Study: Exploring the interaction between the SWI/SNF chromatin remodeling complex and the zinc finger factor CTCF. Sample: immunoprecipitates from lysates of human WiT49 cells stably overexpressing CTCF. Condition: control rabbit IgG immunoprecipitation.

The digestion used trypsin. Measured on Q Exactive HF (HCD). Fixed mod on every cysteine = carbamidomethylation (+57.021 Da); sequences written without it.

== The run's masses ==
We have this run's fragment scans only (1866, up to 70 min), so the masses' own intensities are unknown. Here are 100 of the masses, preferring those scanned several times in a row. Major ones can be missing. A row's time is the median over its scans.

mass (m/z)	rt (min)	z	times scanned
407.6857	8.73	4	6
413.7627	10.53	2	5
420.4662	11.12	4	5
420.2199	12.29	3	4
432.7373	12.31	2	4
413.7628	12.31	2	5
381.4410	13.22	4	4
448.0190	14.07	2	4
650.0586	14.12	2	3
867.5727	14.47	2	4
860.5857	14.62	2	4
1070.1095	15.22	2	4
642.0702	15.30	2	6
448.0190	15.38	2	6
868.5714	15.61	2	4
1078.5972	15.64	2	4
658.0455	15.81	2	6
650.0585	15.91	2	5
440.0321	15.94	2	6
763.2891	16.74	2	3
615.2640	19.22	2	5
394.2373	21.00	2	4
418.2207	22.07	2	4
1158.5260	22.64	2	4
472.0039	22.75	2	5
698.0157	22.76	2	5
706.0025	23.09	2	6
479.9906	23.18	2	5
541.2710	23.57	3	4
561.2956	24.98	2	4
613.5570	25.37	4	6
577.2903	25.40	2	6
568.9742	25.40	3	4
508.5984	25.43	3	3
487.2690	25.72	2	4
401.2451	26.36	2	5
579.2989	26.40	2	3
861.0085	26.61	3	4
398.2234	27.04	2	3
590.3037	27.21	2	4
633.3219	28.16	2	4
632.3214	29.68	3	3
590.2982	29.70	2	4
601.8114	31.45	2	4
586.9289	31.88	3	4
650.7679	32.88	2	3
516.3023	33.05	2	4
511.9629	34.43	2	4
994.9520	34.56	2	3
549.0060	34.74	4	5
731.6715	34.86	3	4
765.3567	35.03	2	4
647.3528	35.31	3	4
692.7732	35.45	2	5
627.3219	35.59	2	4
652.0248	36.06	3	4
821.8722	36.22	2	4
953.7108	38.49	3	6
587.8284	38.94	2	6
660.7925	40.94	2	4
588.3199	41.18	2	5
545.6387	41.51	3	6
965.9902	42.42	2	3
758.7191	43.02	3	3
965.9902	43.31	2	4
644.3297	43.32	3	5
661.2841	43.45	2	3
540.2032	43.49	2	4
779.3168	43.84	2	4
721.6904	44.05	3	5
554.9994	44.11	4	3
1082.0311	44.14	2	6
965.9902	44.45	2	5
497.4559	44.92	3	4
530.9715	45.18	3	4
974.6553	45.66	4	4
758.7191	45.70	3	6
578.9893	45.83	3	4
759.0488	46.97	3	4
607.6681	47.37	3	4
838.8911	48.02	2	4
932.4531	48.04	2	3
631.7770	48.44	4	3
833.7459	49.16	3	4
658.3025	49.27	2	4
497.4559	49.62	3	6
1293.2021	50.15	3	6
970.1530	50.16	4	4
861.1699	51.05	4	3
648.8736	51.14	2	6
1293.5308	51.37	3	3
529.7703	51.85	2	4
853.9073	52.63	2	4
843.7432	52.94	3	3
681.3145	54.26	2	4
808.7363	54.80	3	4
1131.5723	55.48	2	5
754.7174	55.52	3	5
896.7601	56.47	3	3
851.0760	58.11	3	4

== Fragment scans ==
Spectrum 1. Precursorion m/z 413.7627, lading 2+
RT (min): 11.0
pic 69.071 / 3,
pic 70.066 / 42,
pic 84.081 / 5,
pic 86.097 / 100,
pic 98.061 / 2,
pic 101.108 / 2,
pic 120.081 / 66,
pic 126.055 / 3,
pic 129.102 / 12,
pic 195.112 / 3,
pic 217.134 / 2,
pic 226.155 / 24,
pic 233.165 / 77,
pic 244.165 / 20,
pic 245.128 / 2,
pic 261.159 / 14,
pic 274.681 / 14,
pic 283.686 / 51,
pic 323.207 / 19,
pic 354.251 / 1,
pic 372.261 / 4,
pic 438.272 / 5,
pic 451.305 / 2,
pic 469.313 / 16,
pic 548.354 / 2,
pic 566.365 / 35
Marked peaks: y2 +PK 244.17, y3 +K 372.26, y4 +P 469.31, y5 +P 566.37, y5^2+ 283.69, b2 +IF 261.16, y1-H2O 129.10, y2-H2O 226.16, y3-H2O 354.25, y4-H2O 451.31, a2 233.17, internal PP 195.11, internal FP-CO 217.13, internal FP 245.13, internal PPK 323.21, imm. P 70.07, imm. K-NH3 84.08, imm. L/I 86.10, imm. K 101.11, imm. F 120.08
Proposed peptides:
1. IFPPKPK - 85%
2. LFPPKPK - 10%
These differ only by I and L, which have the same mass.

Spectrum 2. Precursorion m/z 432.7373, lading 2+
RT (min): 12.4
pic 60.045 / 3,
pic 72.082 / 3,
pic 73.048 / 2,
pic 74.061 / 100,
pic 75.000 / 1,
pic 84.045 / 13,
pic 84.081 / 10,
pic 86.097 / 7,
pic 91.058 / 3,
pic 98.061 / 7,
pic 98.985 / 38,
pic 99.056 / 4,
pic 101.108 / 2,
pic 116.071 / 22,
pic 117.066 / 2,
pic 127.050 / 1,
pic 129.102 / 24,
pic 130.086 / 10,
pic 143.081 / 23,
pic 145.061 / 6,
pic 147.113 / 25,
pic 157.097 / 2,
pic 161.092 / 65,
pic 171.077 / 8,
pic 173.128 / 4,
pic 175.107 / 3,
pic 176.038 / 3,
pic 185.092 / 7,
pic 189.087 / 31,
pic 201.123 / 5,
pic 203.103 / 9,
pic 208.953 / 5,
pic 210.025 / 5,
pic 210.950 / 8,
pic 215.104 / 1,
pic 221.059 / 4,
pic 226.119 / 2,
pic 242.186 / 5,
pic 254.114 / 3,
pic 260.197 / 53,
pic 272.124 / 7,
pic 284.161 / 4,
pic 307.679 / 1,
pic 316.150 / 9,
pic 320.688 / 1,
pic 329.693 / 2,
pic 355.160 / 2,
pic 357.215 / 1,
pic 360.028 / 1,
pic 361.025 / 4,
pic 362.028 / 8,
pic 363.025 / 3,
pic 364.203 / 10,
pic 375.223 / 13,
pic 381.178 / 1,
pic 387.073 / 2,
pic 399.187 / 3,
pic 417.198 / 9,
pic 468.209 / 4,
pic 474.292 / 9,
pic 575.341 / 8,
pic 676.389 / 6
Marked peaks: y1 +K 147.11, y2 +L 260.20, y3 +D 375.22, y4 +V 474.29, y5 +T 575.34, y6 +T 676.39, b2 +TS 189.09, y1-H2O 129.10, y1-NH3 130.09, y2-H2O 242.19, y3-H2O 357.22, y6-H2O^2+ 329.69, b2-H2O 171.08, b3-H2O 272.12, a1 74.06, a2 161.09, internal TV-CO 173.13, internal TT-CO 175.11, internal TT-H2O 185.09, internal TV 201.12, internal TT 203.10, internal VD 215.10, internal TVD 316.15, internal TTVD 417.20, imm. S 60.05, imm. V 72.08, imm. K-NH3 84.08, imm. L/I 86.10, imm. K 101.11
Proposed peptides:
1. TSTTVDLK - 99%

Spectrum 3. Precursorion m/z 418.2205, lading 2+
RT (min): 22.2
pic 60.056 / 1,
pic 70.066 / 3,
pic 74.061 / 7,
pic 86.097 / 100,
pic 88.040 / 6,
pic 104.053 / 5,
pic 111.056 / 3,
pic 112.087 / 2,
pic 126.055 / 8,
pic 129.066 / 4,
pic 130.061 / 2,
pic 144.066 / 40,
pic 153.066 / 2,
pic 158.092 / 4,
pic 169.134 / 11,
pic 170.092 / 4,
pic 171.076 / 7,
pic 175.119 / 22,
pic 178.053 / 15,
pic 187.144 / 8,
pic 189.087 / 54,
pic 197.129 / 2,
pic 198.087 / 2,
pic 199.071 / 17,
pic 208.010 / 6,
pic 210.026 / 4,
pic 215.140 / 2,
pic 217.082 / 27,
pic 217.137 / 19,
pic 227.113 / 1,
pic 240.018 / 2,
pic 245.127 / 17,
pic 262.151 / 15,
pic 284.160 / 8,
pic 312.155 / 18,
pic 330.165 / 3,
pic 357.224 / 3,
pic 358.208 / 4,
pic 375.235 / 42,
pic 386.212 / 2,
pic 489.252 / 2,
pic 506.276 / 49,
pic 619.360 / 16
Marked peaks: y1 +R 175.12, y2 +S 262.15, y3 +I 375.24, y4 +M 506.28, y5 +L 619.36, b2 +DT 217.08, b3 +L 330.17, y1-NH3 158.09, y2-NH3 245.13, y3-H2O 357.22, y3-NH3 358.21, y4-NH3 489.25, b2-H2O 199.07, b3-H2O 312.16, a1 88.04, a2 189.09, internal TL-CO 187.14, internal TL-H2O 197.13, internal TL 215.14, imm. T 74.06, imm. L/I 86.10, imm. M 104.05, imm. R-NH3 112.09
Proposed peptides:
1. DTLMISR - 95%

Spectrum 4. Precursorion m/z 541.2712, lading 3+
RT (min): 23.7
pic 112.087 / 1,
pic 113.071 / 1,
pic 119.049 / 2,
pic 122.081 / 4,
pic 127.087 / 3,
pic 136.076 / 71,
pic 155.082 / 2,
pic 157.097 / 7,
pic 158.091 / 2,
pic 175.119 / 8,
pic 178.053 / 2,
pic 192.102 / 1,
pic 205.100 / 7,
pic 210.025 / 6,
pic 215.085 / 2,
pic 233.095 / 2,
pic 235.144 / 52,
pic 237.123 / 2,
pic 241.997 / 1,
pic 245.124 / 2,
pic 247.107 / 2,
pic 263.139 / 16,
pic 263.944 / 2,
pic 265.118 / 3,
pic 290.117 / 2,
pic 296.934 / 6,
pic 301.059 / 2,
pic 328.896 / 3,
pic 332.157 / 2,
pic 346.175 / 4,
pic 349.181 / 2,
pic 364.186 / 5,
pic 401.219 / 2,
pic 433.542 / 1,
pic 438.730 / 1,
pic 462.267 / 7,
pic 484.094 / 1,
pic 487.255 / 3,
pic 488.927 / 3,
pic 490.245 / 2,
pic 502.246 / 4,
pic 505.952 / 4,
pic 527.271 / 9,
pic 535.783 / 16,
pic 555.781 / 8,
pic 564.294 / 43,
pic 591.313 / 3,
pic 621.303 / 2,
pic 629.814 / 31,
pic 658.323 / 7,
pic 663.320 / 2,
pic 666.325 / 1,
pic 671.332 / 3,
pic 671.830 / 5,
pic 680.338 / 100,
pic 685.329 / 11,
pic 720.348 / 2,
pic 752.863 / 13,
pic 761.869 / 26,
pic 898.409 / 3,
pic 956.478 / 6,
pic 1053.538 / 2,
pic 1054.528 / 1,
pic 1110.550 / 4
Marked peaks: y1 +R 175.12, y3 +SS 349.18, y4 +L 462.27, y5 +E 591.31, y6 +E 720.35, y7^2+ +R 438.73, y8^2+ +P 487.26, y9^2+ +P 535.78, y10^2+ +G 564.29, y11^2+ +M 629.81, y12^2+ +T 680.34, y13^2+ +Y 761.87, b2 +VY 263.14, b3 +T 364.19, y1-NH3 158.09, y3-NH3 332.16, y8-NH3 956.48, y9-NH3 1053.54, y9-NH3^2+ 527.27, y10-NH3 1110.55, y10-NH3^2+ 555.78, y11-NH3^2+ 621.30, y12-H2O^2+ 671.33, y13-H2O^2+ 752.86, b3-H2O 346.18, b12-H2O^2+ 671.83, a2 235.14, internal GP-CO 127.09, internal GP 155.08, internal TM-CO 205.10, internal TM-H2O 215.09, internal TM 233.10, internal YT-CO 237.12, internal YT-H2O 247.11, internal YT 265.12, internal TMG 290.12, imm. R-NH3 112.09, imm. Y 136.08
Proposed peptides:
1. VYTMGPPREELSSR - 99%

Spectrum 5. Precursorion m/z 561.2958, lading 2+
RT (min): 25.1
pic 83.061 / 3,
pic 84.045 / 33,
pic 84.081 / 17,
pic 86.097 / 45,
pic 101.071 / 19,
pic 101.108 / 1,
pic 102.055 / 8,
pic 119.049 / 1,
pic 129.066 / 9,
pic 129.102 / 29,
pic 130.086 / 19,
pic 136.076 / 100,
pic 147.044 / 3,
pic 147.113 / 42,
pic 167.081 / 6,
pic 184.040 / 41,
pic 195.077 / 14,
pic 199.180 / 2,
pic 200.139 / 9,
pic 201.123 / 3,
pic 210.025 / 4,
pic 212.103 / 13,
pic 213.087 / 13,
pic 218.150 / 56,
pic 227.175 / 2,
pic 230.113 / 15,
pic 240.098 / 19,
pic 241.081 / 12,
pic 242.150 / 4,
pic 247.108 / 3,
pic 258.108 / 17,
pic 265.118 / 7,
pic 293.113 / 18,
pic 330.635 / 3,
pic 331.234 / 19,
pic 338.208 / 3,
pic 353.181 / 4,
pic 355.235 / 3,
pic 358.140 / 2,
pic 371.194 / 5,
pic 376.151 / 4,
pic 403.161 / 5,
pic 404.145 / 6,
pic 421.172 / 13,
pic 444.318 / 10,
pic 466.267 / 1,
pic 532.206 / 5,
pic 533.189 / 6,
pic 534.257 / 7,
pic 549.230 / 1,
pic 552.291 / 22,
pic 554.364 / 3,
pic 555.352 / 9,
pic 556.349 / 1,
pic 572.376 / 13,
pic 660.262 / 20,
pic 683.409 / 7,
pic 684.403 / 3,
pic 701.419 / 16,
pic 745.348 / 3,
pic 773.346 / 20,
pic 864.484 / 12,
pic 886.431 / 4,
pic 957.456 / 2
Marked peaks: y1 +K 147.11, y2 +A 218.15, y3 +I 331.23, y4 +L 444.32, y5 +Q 572.38, y6 +E 701.42, y7 +Y 864.48, b2 +QE 258.11, b3 +Y 421.17, y1-H2O 129.10, y1-NH3 130.09, y2-H2O 200.14, y2-NH3 201.12, y5-NH3 555.35, y6-H2O 683.41, b2-H2O 240.10, b2-NH3 241.08, b3-H2O 403.16, b3-NH3 404.15, b4-H2O 532.21, b4-NH3 533.19, b5-H2O 660.26, b6-H2O 773.35, b7-H2O 886.43, a1 101.07, a2 230.11, precursor-H2O^2+ 552.29, internal LI-CO 199.18, internal LI 227.18, internal QL 242.15, internal EY-CO 265.12, internal EY 293.11, internal EQL-H2O 353.18, internal QLI 355.24, internal EQL 371.19, internal YEQL 534.26, imm. E-H2O 84.05, imm. K-NH3 84.08, imm. L/I 86.10, imm. K 101.11, imm. E 102.06, imm. Y 136.08
Proposed peptides:
1. QEYEQLIAK - 99%
From: Keratin, type I cytoskeletal 9 (KRT9, P35527) (or a close relative), a common contaminant

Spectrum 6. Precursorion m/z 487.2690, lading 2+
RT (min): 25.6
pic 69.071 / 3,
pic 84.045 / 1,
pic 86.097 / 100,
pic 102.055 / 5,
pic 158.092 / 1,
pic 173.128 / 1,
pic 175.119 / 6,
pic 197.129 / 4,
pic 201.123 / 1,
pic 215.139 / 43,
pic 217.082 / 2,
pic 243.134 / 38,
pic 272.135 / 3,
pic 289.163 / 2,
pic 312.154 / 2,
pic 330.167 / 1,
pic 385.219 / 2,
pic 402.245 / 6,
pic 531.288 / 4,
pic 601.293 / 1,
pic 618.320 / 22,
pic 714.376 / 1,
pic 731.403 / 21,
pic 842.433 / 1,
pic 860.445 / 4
Marked peaks: y1 +R 175.12, y2 +N 289.16, y3 +L 402.25, y4 +E 531.29, y5 +S 618.32, y6 +I 731.40, y7 +E 860.45, b2 +IE 243.13, y1-NH3 158.09, y2-NH3 272.14, y3-NH3 385.22, y5-NH3 601.29, y6-NH3 714.38, y7-H2O 842.43, a2 215.14, internal IS-CO 173.13, internal IS 201.12, internal SE 217.08, internal EIS-H2O 312.15, internal EIS 330.17, imm. E-H2O 84.05, imm. L/I 86.10, imm. E 102.06
Proposed peptides:
1. IEISELNR - 99%
From: Keratin, type II cytoskeletal 1 (KRT1, P04264) (or a close relative), a common contaminant

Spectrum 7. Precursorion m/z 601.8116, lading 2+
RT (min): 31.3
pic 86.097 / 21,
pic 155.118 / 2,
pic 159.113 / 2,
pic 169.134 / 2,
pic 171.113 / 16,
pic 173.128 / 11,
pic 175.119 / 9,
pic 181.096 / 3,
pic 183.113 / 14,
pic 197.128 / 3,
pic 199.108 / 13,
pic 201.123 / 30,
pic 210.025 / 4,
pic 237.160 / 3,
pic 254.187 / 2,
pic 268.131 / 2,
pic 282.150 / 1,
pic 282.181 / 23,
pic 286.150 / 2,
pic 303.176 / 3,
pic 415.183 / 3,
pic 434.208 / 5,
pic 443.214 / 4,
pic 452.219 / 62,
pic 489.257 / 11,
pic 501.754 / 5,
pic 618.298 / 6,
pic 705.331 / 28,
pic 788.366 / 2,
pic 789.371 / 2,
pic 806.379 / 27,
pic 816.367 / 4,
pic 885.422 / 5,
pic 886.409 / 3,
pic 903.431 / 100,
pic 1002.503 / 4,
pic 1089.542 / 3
Marked peaks: y1 +R 175.12, y2 +Q 303.18, y3 +W 489.26, y4 +E 618.30, y5 +S 705.33, y6 +T 806.38, y7 +P 903.43, y7^2+ 452.22, y8 +V 1002.50, y8^2+ 501.75, y9 +S 1089.54, b2 +LS 201.12, y2-NH3 286.15, y6-H2O 788.37, y7-H2O 885.42, y7-NH3 886.41, y7-H2O^2+ 443.21, b2-H2O 183.11, b3-H2O 282.18, a2 173.13, internal VP-CO 169.13, internal PT-CO 171.11, internal PT-H2O 181.10, internal VP 197.13, internal PT 199.11, internal PTSE 415.18, imm. L/I 86.10
Proposed peptides:
1. LSVPTSEWQR - 99%

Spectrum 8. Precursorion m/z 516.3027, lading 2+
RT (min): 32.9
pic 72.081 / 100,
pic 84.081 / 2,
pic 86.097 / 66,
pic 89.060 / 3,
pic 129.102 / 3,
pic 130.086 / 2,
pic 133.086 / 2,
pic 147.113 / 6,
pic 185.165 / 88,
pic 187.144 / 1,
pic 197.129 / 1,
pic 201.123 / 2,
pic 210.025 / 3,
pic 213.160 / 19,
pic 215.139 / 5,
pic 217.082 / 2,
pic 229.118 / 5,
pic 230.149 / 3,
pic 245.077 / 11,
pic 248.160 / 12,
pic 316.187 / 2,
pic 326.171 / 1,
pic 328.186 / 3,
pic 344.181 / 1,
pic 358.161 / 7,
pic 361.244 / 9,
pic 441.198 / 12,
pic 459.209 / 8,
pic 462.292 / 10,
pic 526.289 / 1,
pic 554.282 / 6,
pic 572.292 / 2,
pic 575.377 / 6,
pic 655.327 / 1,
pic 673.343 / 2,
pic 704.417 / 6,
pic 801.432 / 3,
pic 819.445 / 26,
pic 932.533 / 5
Marked peaks: y1 +K 147.11, y2 +T 248.16, y3 +L 361.24, y4 +T 462.29, y5 +L 575.38, y6 +E 704.42, y7 +D 819.45, y8 +L 932.53, b2 +VL 213.16, b3 +D 328.19, y1-H2O 129.10, y1-NH3 130.09, y2-H2O 230.15, y7-H2O 801.43, a2 185.17, internal LT-CO 187.14, internal LT-H2O 197.13, internal LD-CO 201.12, internal LT 215.14, internal DE-CO 217.08, internal LD 229.12, internal DE 245.08, internal TLT 316.19, internal ELT-H2O 326.17, internal ELT 344.18, internal LDE 358.16, internal DELT 459.21, imm. V 72.08, imm. K-NH3 84.08, imm. L/I 86.10
Proposed peptides:
1. VLDELTLTK - 99%
From: Keratin, type I cytoskeletal 10 (KRT10, P13645) (or a close relative), a common contaminant

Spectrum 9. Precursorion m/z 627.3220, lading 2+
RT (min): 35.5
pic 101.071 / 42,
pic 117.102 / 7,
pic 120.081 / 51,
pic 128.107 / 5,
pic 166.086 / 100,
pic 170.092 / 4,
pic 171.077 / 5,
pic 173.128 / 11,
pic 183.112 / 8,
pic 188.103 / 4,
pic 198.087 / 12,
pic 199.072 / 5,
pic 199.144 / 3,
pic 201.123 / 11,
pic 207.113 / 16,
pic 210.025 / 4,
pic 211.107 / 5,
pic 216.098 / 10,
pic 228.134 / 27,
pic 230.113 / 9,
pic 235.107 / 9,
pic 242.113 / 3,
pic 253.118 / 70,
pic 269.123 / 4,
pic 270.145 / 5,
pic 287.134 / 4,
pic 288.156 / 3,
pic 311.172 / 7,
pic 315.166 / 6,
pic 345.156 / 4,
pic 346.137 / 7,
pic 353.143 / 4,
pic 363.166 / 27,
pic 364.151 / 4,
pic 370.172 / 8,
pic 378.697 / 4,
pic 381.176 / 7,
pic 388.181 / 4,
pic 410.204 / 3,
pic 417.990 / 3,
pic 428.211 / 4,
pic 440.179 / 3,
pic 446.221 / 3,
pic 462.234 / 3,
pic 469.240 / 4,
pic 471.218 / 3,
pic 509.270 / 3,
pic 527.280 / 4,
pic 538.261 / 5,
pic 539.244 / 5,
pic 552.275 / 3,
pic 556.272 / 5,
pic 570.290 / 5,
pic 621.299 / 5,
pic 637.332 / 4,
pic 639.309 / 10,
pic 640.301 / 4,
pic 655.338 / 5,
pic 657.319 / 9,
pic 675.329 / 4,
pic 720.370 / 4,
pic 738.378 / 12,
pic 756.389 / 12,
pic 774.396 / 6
Marked peaks: y1 +F 166.09, y2 +S 253.12, y3 +Q 381.18, b2 +VT 201.12, b7 675.33, b8 +V 774.40, y2-H2O 235.11, y3-H2O 363.17, y3-NH3 364.15, y4-H2O 462.23, b2-H2O 183.11, b3-H2O 311.17, b5-H2O 469.24, b6-H2O 570.29, b7-H2O 657.32, b8-H2O 756.39, a2 173.13, internal QS-CO 188.10, internal QS-H2O 198.09, internal VV 199.14, internal QS 216.10, internal VQ 228.13, internal TQ 230.11, internal TQG-H2O 269.12, internal TSV-H2O 270.15, internal TQG 287.13, internal TSV 288.16, internal VQS 315.17, internal TQGT 388.18, imm. Q 101.07, imm. F 120.08
Proposed peptides:
1. VTQGTTSVVQSF - 99%

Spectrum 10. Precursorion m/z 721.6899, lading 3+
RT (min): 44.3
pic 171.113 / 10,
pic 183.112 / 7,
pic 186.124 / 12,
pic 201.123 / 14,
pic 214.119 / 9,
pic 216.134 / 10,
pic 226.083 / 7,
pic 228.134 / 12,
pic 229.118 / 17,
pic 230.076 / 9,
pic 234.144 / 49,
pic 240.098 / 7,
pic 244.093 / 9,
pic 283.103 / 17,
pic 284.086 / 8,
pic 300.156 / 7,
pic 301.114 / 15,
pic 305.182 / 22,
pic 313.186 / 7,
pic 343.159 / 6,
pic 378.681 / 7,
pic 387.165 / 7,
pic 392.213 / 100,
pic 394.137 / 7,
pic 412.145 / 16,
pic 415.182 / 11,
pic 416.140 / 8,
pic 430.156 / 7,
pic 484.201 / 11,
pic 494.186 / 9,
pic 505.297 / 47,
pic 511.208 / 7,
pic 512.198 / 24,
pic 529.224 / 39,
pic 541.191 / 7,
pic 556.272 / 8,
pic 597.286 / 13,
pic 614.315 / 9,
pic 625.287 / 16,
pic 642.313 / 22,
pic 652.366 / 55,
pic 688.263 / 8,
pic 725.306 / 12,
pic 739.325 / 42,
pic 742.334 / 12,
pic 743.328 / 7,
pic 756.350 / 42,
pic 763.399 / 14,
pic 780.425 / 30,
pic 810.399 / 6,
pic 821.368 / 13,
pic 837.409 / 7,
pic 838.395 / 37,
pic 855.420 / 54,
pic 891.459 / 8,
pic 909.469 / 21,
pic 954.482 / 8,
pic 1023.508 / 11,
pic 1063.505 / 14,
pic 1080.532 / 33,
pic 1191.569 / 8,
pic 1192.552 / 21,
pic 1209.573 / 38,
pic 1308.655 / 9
Marked peaks: y2 +SK 234.14, y3 +A 305.18, y4 +S 392.21, y5 +I 505.30, y6 +F 652.37, y7 +Q 780.43, y8 +E 909.47, y9 +N 1023.51, y10 +G 1080.53, y11 +E 1209.57, b2 +LG 171.11, b3 +E 300.16, b4 +D 415.18, b5 +N 529.22, b6 +I 642.31, b7 +N 756.35, b8 +V 855.42, b9 +V 954.48, y2-H2O 216.13, y7-NH3 763.40, y8-H2O 891.46, y10-NH3 1063.51, y11-H2O 1191.57, y11-NH3 1192.55, b5-NH3 512.20, b6-NH3 625.29, b7-NH3 739.33, b8-H2O 837.41, b8-NH3 838.40, a6 614.32, internal IS-H2O 183.11, internal NV-CO 186.12, internal IS 201.12, internal NV 214.12, internal NE-H2O 226.08, internal NI 228.13, internal VE 229.12, internal DN 230.08, internal NE 244.09, internal EGN-H2O 283.10, internal EGN 301.11, internal NVV 313.19, internal DNI 343.16, internal GEDN 416.14, internal EGNE 430.16
Proposed peptides:
1. LGEDNINVVEGNEQFISASK - 99%
From: Serine protease 1 (PRSS1, P00760, Bos taurus), a common contaminant

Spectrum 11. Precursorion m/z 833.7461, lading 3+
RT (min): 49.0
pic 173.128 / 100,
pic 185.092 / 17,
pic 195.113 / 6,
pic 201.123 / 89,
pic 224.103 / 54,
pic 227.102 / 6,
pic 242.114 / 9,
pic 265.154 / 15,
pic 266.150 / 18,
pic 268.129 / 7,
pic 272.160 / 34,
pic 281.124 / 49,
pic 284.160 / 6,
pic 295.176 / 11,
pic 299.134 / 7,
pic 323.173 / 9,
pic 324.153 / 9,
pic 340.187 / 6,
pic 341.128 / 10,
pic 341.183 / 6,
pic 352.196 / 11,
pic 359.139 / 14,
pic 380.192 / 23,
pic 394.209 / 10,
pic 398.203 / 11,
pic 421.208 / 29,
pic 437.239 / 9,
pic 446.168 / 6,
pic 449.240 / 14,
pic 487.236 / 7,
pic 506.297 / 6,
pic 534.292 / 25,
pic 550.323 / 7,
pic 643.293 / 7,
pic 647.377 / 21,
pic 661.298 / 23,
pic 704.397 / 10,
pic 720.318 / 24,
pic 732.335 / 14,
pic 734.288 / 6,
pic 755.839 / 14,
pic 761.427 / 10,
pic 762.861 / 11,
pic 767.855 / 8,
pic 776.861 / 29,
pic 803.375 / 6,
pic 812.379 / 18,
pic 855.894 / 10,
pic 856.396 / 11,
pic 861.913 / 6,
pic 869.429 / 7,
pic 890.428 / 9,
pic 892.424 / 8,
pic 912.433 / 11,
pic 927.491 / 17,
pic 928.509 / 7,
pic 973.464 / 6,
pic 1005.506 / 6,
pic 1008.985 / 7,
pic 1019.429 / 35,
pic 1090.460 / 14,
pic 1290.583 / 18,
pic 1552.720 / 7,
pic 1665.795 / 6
Marked peaks: y2 +VF 265.15, y4 +PS 449.24, b2 +TV 201.12, b3 +A 272.16, b12 1290.58, b16^2+ 855.89, b17^2+ +L 912.43, a2 173.13, internal GPS-H2O 224.10, internal GPS 242.11, internal PSV-H2O 266.15, internal PSV 284.16, internal GGPS 299.13, internal PPE 324.15, internal PEL 340.19, internal PTC-H2O 341.13, internal GPSV 341.18, internal PTC 359.14, internal PPPE 421.21, internal PPEL 437.24, internal PSTC 446.17, internal KPTC 487.24, internal PPPEL 534.29, internal PPELL 550.32, internal PPPELL 647.38, internal PSTCSK 661.30, b16^2+ 13C 856.40
Proposed peptides:
1. TVAPSTCSKPTCPPPELLGGPSVF - 90%

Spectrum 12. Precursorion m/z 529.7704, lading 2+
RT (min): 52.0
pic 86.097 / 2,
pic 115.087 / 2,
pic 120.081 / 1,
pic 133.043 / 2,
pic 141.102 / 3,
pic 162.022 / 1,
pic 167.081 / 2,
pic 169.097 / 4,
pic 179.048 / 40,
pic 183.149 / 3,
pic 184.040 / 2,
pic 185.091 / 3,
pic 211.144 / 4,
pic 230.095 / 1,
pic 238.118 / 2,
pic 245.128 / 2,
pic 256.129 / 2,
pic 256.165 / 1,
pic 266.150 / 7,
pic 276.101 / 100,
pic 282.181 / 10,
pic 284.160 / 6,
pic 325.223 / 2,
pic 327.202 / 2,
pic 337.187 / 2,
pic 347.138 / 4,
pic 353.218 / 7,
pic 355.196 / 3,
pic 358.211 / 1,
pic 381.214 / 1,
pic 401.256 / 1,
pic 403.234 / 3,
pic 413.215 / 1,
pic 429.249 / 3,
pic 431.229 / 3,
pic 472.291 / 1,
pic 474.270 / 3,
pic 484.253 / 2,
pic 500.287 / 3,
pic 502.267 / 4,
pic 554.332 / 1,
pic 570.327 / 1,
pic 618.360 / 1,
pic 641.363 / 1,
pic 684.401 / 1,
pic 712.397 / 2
Marked peaks: y1 +C 179.05, y2 +P 276.10, y3 +A 347.14, b2 +AP 169.10, b3 +S 256.13, b4 +V 355.20, b5 +F 502.27, b7 +PL 712.40, b3-H2O 238.12, b4-H2O 337.19, b5-H2O 484.25, a2 141.10, a4 327.20, a5 474.27, internal PS-H2O 167.08, internal PL-CO 183.15, internal PS 185.09, internal PL 211.14, internal FP 245.13, internal PSV-H2O 266.15, internal PLA 282.18, internal PSV 284.16, internal FPL 358.21, internal FPLA 429.25, internal PSVF 431.23, internal PSVFPL 641.36, imm. L/I 86.10, imm. F 120.08, imm. C(cam) 133.04
Proposed peptides:
1. APSVFPLAPC - 99%

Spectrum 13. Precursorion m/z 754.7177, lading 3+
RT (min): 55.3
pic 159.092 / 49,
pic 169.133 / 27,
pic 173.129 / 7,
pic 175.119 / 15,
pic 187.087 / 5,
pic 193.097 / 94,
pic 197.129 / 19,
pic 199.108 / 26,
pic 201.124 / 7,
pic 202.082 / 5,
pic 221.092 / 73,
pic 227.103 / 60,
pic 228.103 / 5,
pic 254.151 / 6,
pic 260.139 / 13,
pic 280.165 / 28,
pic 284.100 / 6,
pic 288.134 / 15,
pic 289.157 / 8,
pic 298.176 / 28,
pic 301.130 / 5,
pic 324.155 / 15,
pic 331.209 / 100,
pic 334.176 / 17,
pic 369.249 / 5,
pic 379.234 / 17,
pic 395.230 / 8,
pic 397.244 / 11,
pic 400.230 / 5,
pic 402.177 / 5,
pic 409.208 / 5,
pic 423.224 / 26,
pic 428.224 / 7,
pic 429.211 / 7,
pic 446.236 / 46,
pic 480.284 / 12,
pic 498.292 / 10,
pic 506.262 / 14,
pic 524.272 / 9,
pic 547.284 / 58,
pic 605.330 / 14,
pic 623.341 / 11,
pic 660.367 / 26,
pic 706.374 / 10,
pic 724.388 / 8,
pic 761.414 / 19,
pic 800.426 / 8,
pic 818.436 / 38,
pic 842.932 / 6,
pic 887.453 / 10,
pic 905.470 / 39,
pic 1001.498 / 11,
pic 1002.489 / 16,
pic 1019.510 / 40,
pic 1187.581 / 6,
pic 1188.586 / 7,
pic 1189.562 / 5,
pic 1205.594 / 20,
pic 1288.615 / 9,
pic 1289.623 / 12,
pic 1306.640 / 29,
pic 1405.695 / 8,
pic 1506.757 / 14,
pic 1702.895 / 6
Marked peaks: y1 +R 175.12, y3 +GV 331.21, y4 +N[Deamidated] 446.24, y5 +T 547.28, y6 +L 660.37, y7 +T 761.41, y8 +G 818.44, y9 +S 905.47, y10 +N 1019.51, y11 +W 1205.59, y12 +T 1306.64, y13 +V 1405.70, y14 +T 1506.76, b2 +GY 221.09, b3 +L 334.18, y4-H2O 428.22, y4-NH3 429.21, y8-H2O 800.43, y9-H2O 887.45, y10-H2O 1001.50, y10-NH3 1002.49, y11-H2O 1187.58, y12-NH3 1289.62, y16-H2O^2+ 842.93, a2 193.10, internal PV-CO 169.13, internal VT-CO 173.13, internal PV 197.13, internal PE-CO 199.11, internal VT 201.12, internal NS 202.08, internal PE 227.10, internal TW-CO 260.14, internal PVT-H2O 280.17, internal TW 288.13, internal PVT 298.18, internal WN 301.13, internal PEP 324.16, internal PVTV 397.24, internal TWN 402.18, internal PEPV 423.22, internal PVTVT 498.29, internal PEPVT 524.27, internal PEPVTV 623.34, imm. W 159.09, y11-H2O 13C 1188.59
Proposed peptides:
1. GYLPEPVTVTWNSGTLTN[Deamidated]GVR - 99%

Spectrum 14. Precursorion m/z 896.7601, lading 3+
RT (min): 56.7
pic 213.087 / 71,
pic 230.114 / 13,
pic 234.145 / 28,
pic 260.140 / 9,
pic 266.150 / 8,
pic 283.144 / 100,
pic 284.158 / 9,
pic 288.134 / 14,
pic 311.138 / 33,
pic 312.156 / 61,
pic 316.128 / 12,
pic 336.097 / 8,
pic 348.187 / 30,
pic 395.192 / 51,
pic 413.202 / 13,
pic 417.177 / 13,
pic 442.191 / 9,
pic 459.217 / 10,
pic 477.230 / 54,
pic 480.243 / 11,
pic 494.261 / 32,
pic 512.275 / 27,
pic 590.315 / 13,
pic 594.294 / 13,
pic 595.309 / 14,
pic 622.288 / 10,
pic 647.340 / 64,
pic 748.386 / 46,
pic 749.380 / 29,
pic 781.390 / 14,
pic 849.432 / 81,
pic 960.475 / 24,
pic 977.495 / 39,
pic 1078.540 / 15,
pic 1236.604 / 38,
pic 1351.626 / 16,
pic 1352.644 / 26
Marked peaks: y2 +SK 234.15, y3 +N 348.19, y4 +E 477.23, y5 +I 590.32, y6 +G 647.34, y7 +T 748.39, y8 +T 849.43, y9 +Q 977.50, y10 +T 1078.54, y12 +GT 1236.60, y13 +D 1351.63, b2 +YF 311.14, b5 +PDV 622.29, y4-H2O 459.22, y4-H2O^2+ 230.11, y9-NH3 960.48, y9-H2O^2+ 480.24, a2 283.14, a5 594.29, internal PD 213.09, internal TW-CO 260.14, internal TW 288.13, internal PDV 312.16, internal WE 316.13, internal PDVT 413.20, internal TWE 417.18, internal PDVTV 512.28
Proposed peptides:
1. YFPDVTVTWEVDGTTQTTGIENSK - 99%

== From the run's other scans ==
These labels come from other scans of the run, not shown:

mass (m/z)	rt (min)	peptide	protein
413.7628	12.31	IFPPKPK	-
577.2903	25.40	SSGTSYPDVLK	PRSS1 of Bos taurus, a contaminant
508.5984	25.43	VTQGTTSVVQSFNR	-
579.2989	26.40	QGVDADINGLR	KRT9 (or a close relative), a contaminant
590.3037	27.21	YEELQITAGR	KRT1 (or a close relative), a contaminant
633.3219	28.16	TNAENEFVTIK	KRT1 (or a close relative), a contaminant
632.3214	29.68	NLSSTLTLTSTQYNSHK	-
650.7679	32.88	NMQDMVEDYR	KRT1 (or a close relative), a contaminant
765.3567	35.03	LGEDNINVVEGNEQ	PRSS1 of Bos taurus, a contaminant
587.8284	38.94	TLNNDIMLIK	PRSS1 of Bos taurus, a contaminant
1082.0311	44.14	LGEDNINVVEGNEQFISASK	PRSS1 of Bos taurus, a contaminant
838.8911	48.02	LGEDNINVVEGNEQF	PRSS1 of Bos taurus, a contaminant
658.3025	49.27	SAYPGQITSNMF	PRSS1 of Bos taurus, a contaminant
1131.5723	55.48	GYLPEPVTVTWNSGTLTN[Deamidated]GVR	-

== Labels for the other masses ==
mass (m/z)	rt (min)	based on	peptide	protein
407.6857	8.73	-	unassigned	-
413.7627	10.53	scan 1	IFPPKPK	-
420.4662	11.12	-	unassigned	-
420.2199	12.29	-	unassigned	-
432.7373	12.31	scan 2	TSTTVDLK	-
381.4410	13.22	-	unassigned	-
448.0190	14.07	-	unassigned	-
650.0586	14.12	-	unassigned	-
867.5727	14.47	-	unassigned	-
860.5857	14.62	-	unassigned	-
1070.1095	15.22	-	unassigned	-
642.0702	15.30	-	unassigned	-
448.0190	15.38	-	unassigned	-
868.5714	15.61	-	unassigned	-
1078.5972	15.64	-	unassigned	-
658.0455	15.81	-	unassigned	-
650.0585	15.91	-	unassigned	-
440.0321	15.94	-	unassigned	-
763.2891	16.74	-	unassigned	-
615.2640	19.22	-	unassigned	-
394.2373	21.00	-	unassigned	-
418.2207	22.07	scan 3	DTLMISR	-
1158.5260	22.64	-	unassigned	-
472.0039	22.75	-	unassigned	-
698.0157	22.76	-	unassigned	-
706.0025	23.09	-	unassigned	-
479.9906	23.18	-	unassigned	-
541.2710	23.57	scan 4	VYTMGPPREELSSR	-
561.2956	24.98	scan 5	QEYEQLIAK	KRT9 (or a close relative), a contaminant
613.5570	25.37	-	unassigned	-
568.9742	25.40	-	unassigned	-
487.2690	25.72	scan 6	IEISELNR	KRT1 (or a close relative), a contaminant
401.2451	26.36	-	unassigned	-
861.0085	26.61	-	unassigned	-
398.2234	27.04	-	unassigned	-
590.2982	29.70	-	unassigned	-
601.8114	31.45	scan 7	LSVPTSEWQR	-
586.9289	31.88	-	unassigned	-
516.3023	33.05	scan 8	VLDELTLTK	KRT10 (or a close relative), a contaminant
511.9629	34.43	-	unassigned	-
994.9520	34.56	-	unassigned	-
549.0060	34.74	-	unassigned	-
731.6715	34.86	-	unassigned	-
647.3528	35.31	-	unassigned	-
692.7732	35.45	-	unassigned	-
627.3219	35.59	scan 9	VTQGTTSVVQSF	-
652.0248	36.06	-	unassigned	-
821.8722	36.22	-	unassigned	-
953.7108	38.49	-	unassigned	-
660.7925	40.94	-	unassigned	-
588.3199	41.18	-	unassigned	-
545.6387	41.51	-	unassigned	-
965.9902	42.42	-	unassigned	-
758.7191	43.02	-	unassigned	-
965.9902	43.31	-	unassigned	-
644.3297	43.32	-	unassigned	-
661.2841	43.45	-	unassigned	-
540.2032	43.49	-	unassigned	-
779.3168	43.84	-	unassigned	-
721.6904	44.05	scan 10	LGEDNINVVEGNEQFISASK	PRSS1 of Bos taurus, a contaminant
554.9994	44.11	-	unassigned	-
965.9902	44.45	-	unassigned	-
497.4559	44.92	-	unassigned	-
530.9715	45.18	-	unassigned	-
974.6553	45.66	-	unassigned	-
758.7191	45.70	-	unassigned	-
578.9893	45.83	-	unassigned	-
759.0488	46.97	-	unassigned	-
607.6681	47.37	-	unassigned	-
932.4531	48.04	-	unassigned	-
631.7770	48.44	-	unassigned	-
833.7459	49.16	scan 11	TVAPSTCSKPTCPPPELLGGPSVF	-
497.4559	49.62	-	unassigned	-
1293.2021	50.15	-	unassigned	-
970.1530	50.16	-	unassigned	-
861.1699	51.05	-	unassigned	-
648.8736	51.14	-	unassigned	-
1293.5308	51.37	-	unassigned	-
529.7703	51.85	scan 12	APSVFPLAPC	-
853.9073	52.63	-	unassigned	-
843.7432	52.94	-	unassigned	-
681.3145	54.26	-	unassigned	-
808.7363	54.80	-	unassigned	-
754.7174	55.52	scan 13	GYLPEPVTVTWNSGTLTN[Deamidated]GVR	-
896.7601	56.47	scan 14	YFPDVTVTWEVDGTTQTTGIENSK	-
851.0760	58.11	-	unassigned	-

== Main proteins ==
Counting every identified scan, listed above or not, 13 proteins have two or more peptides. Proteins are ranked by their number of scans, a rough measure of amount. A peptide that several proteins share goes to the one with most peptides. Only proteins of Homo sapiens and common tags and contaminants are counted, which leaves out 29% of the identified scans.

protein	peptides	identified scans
Keratin, type I cytoskeletal 9 (KRT9, P35527), a common contaminant	37	98
Serine protease 1 (PRSS1, P00760, Bos taurus), a common contaminant	20	73
Keratin, type II cytoskeletal 1 (KRT1, P04264), a common contaminant	32	72
Keratin, type I cytoskeletal 10 (KRT10, P13645), a common contaminant	25	63
Keratin, type II cytoskeletal 2 epidermal (KRT2, P35908), a common contaminant	15	24
Immunoglobulin G-binding protein A (spa, P38507, Staphylococcus aureus), a common contaminant	11	19
Dual specificity mitogen-activated protein kinase kinase 7 (MAP2K7, O14733)	7	11
Immunoglobulin heavy variable 3-23 (IGHV3-23, P01764) (or a close relative)	3	5
Keratin, type II cytoskeletal 5 (KRT5, P13647), a common contaminant	4	4
Keratin, type II cytoskeletal 6C (KRT6C, P48668) (or a close relative), a common contaminant	2	4
Albumin (ALB, P02768)	3	3
Keratin, type I cytoskeletal 16 (KRT16, P08779), a common contaminant	2	3
Hornerin (HRNR, Q86YZ3), a common contaminant	2	2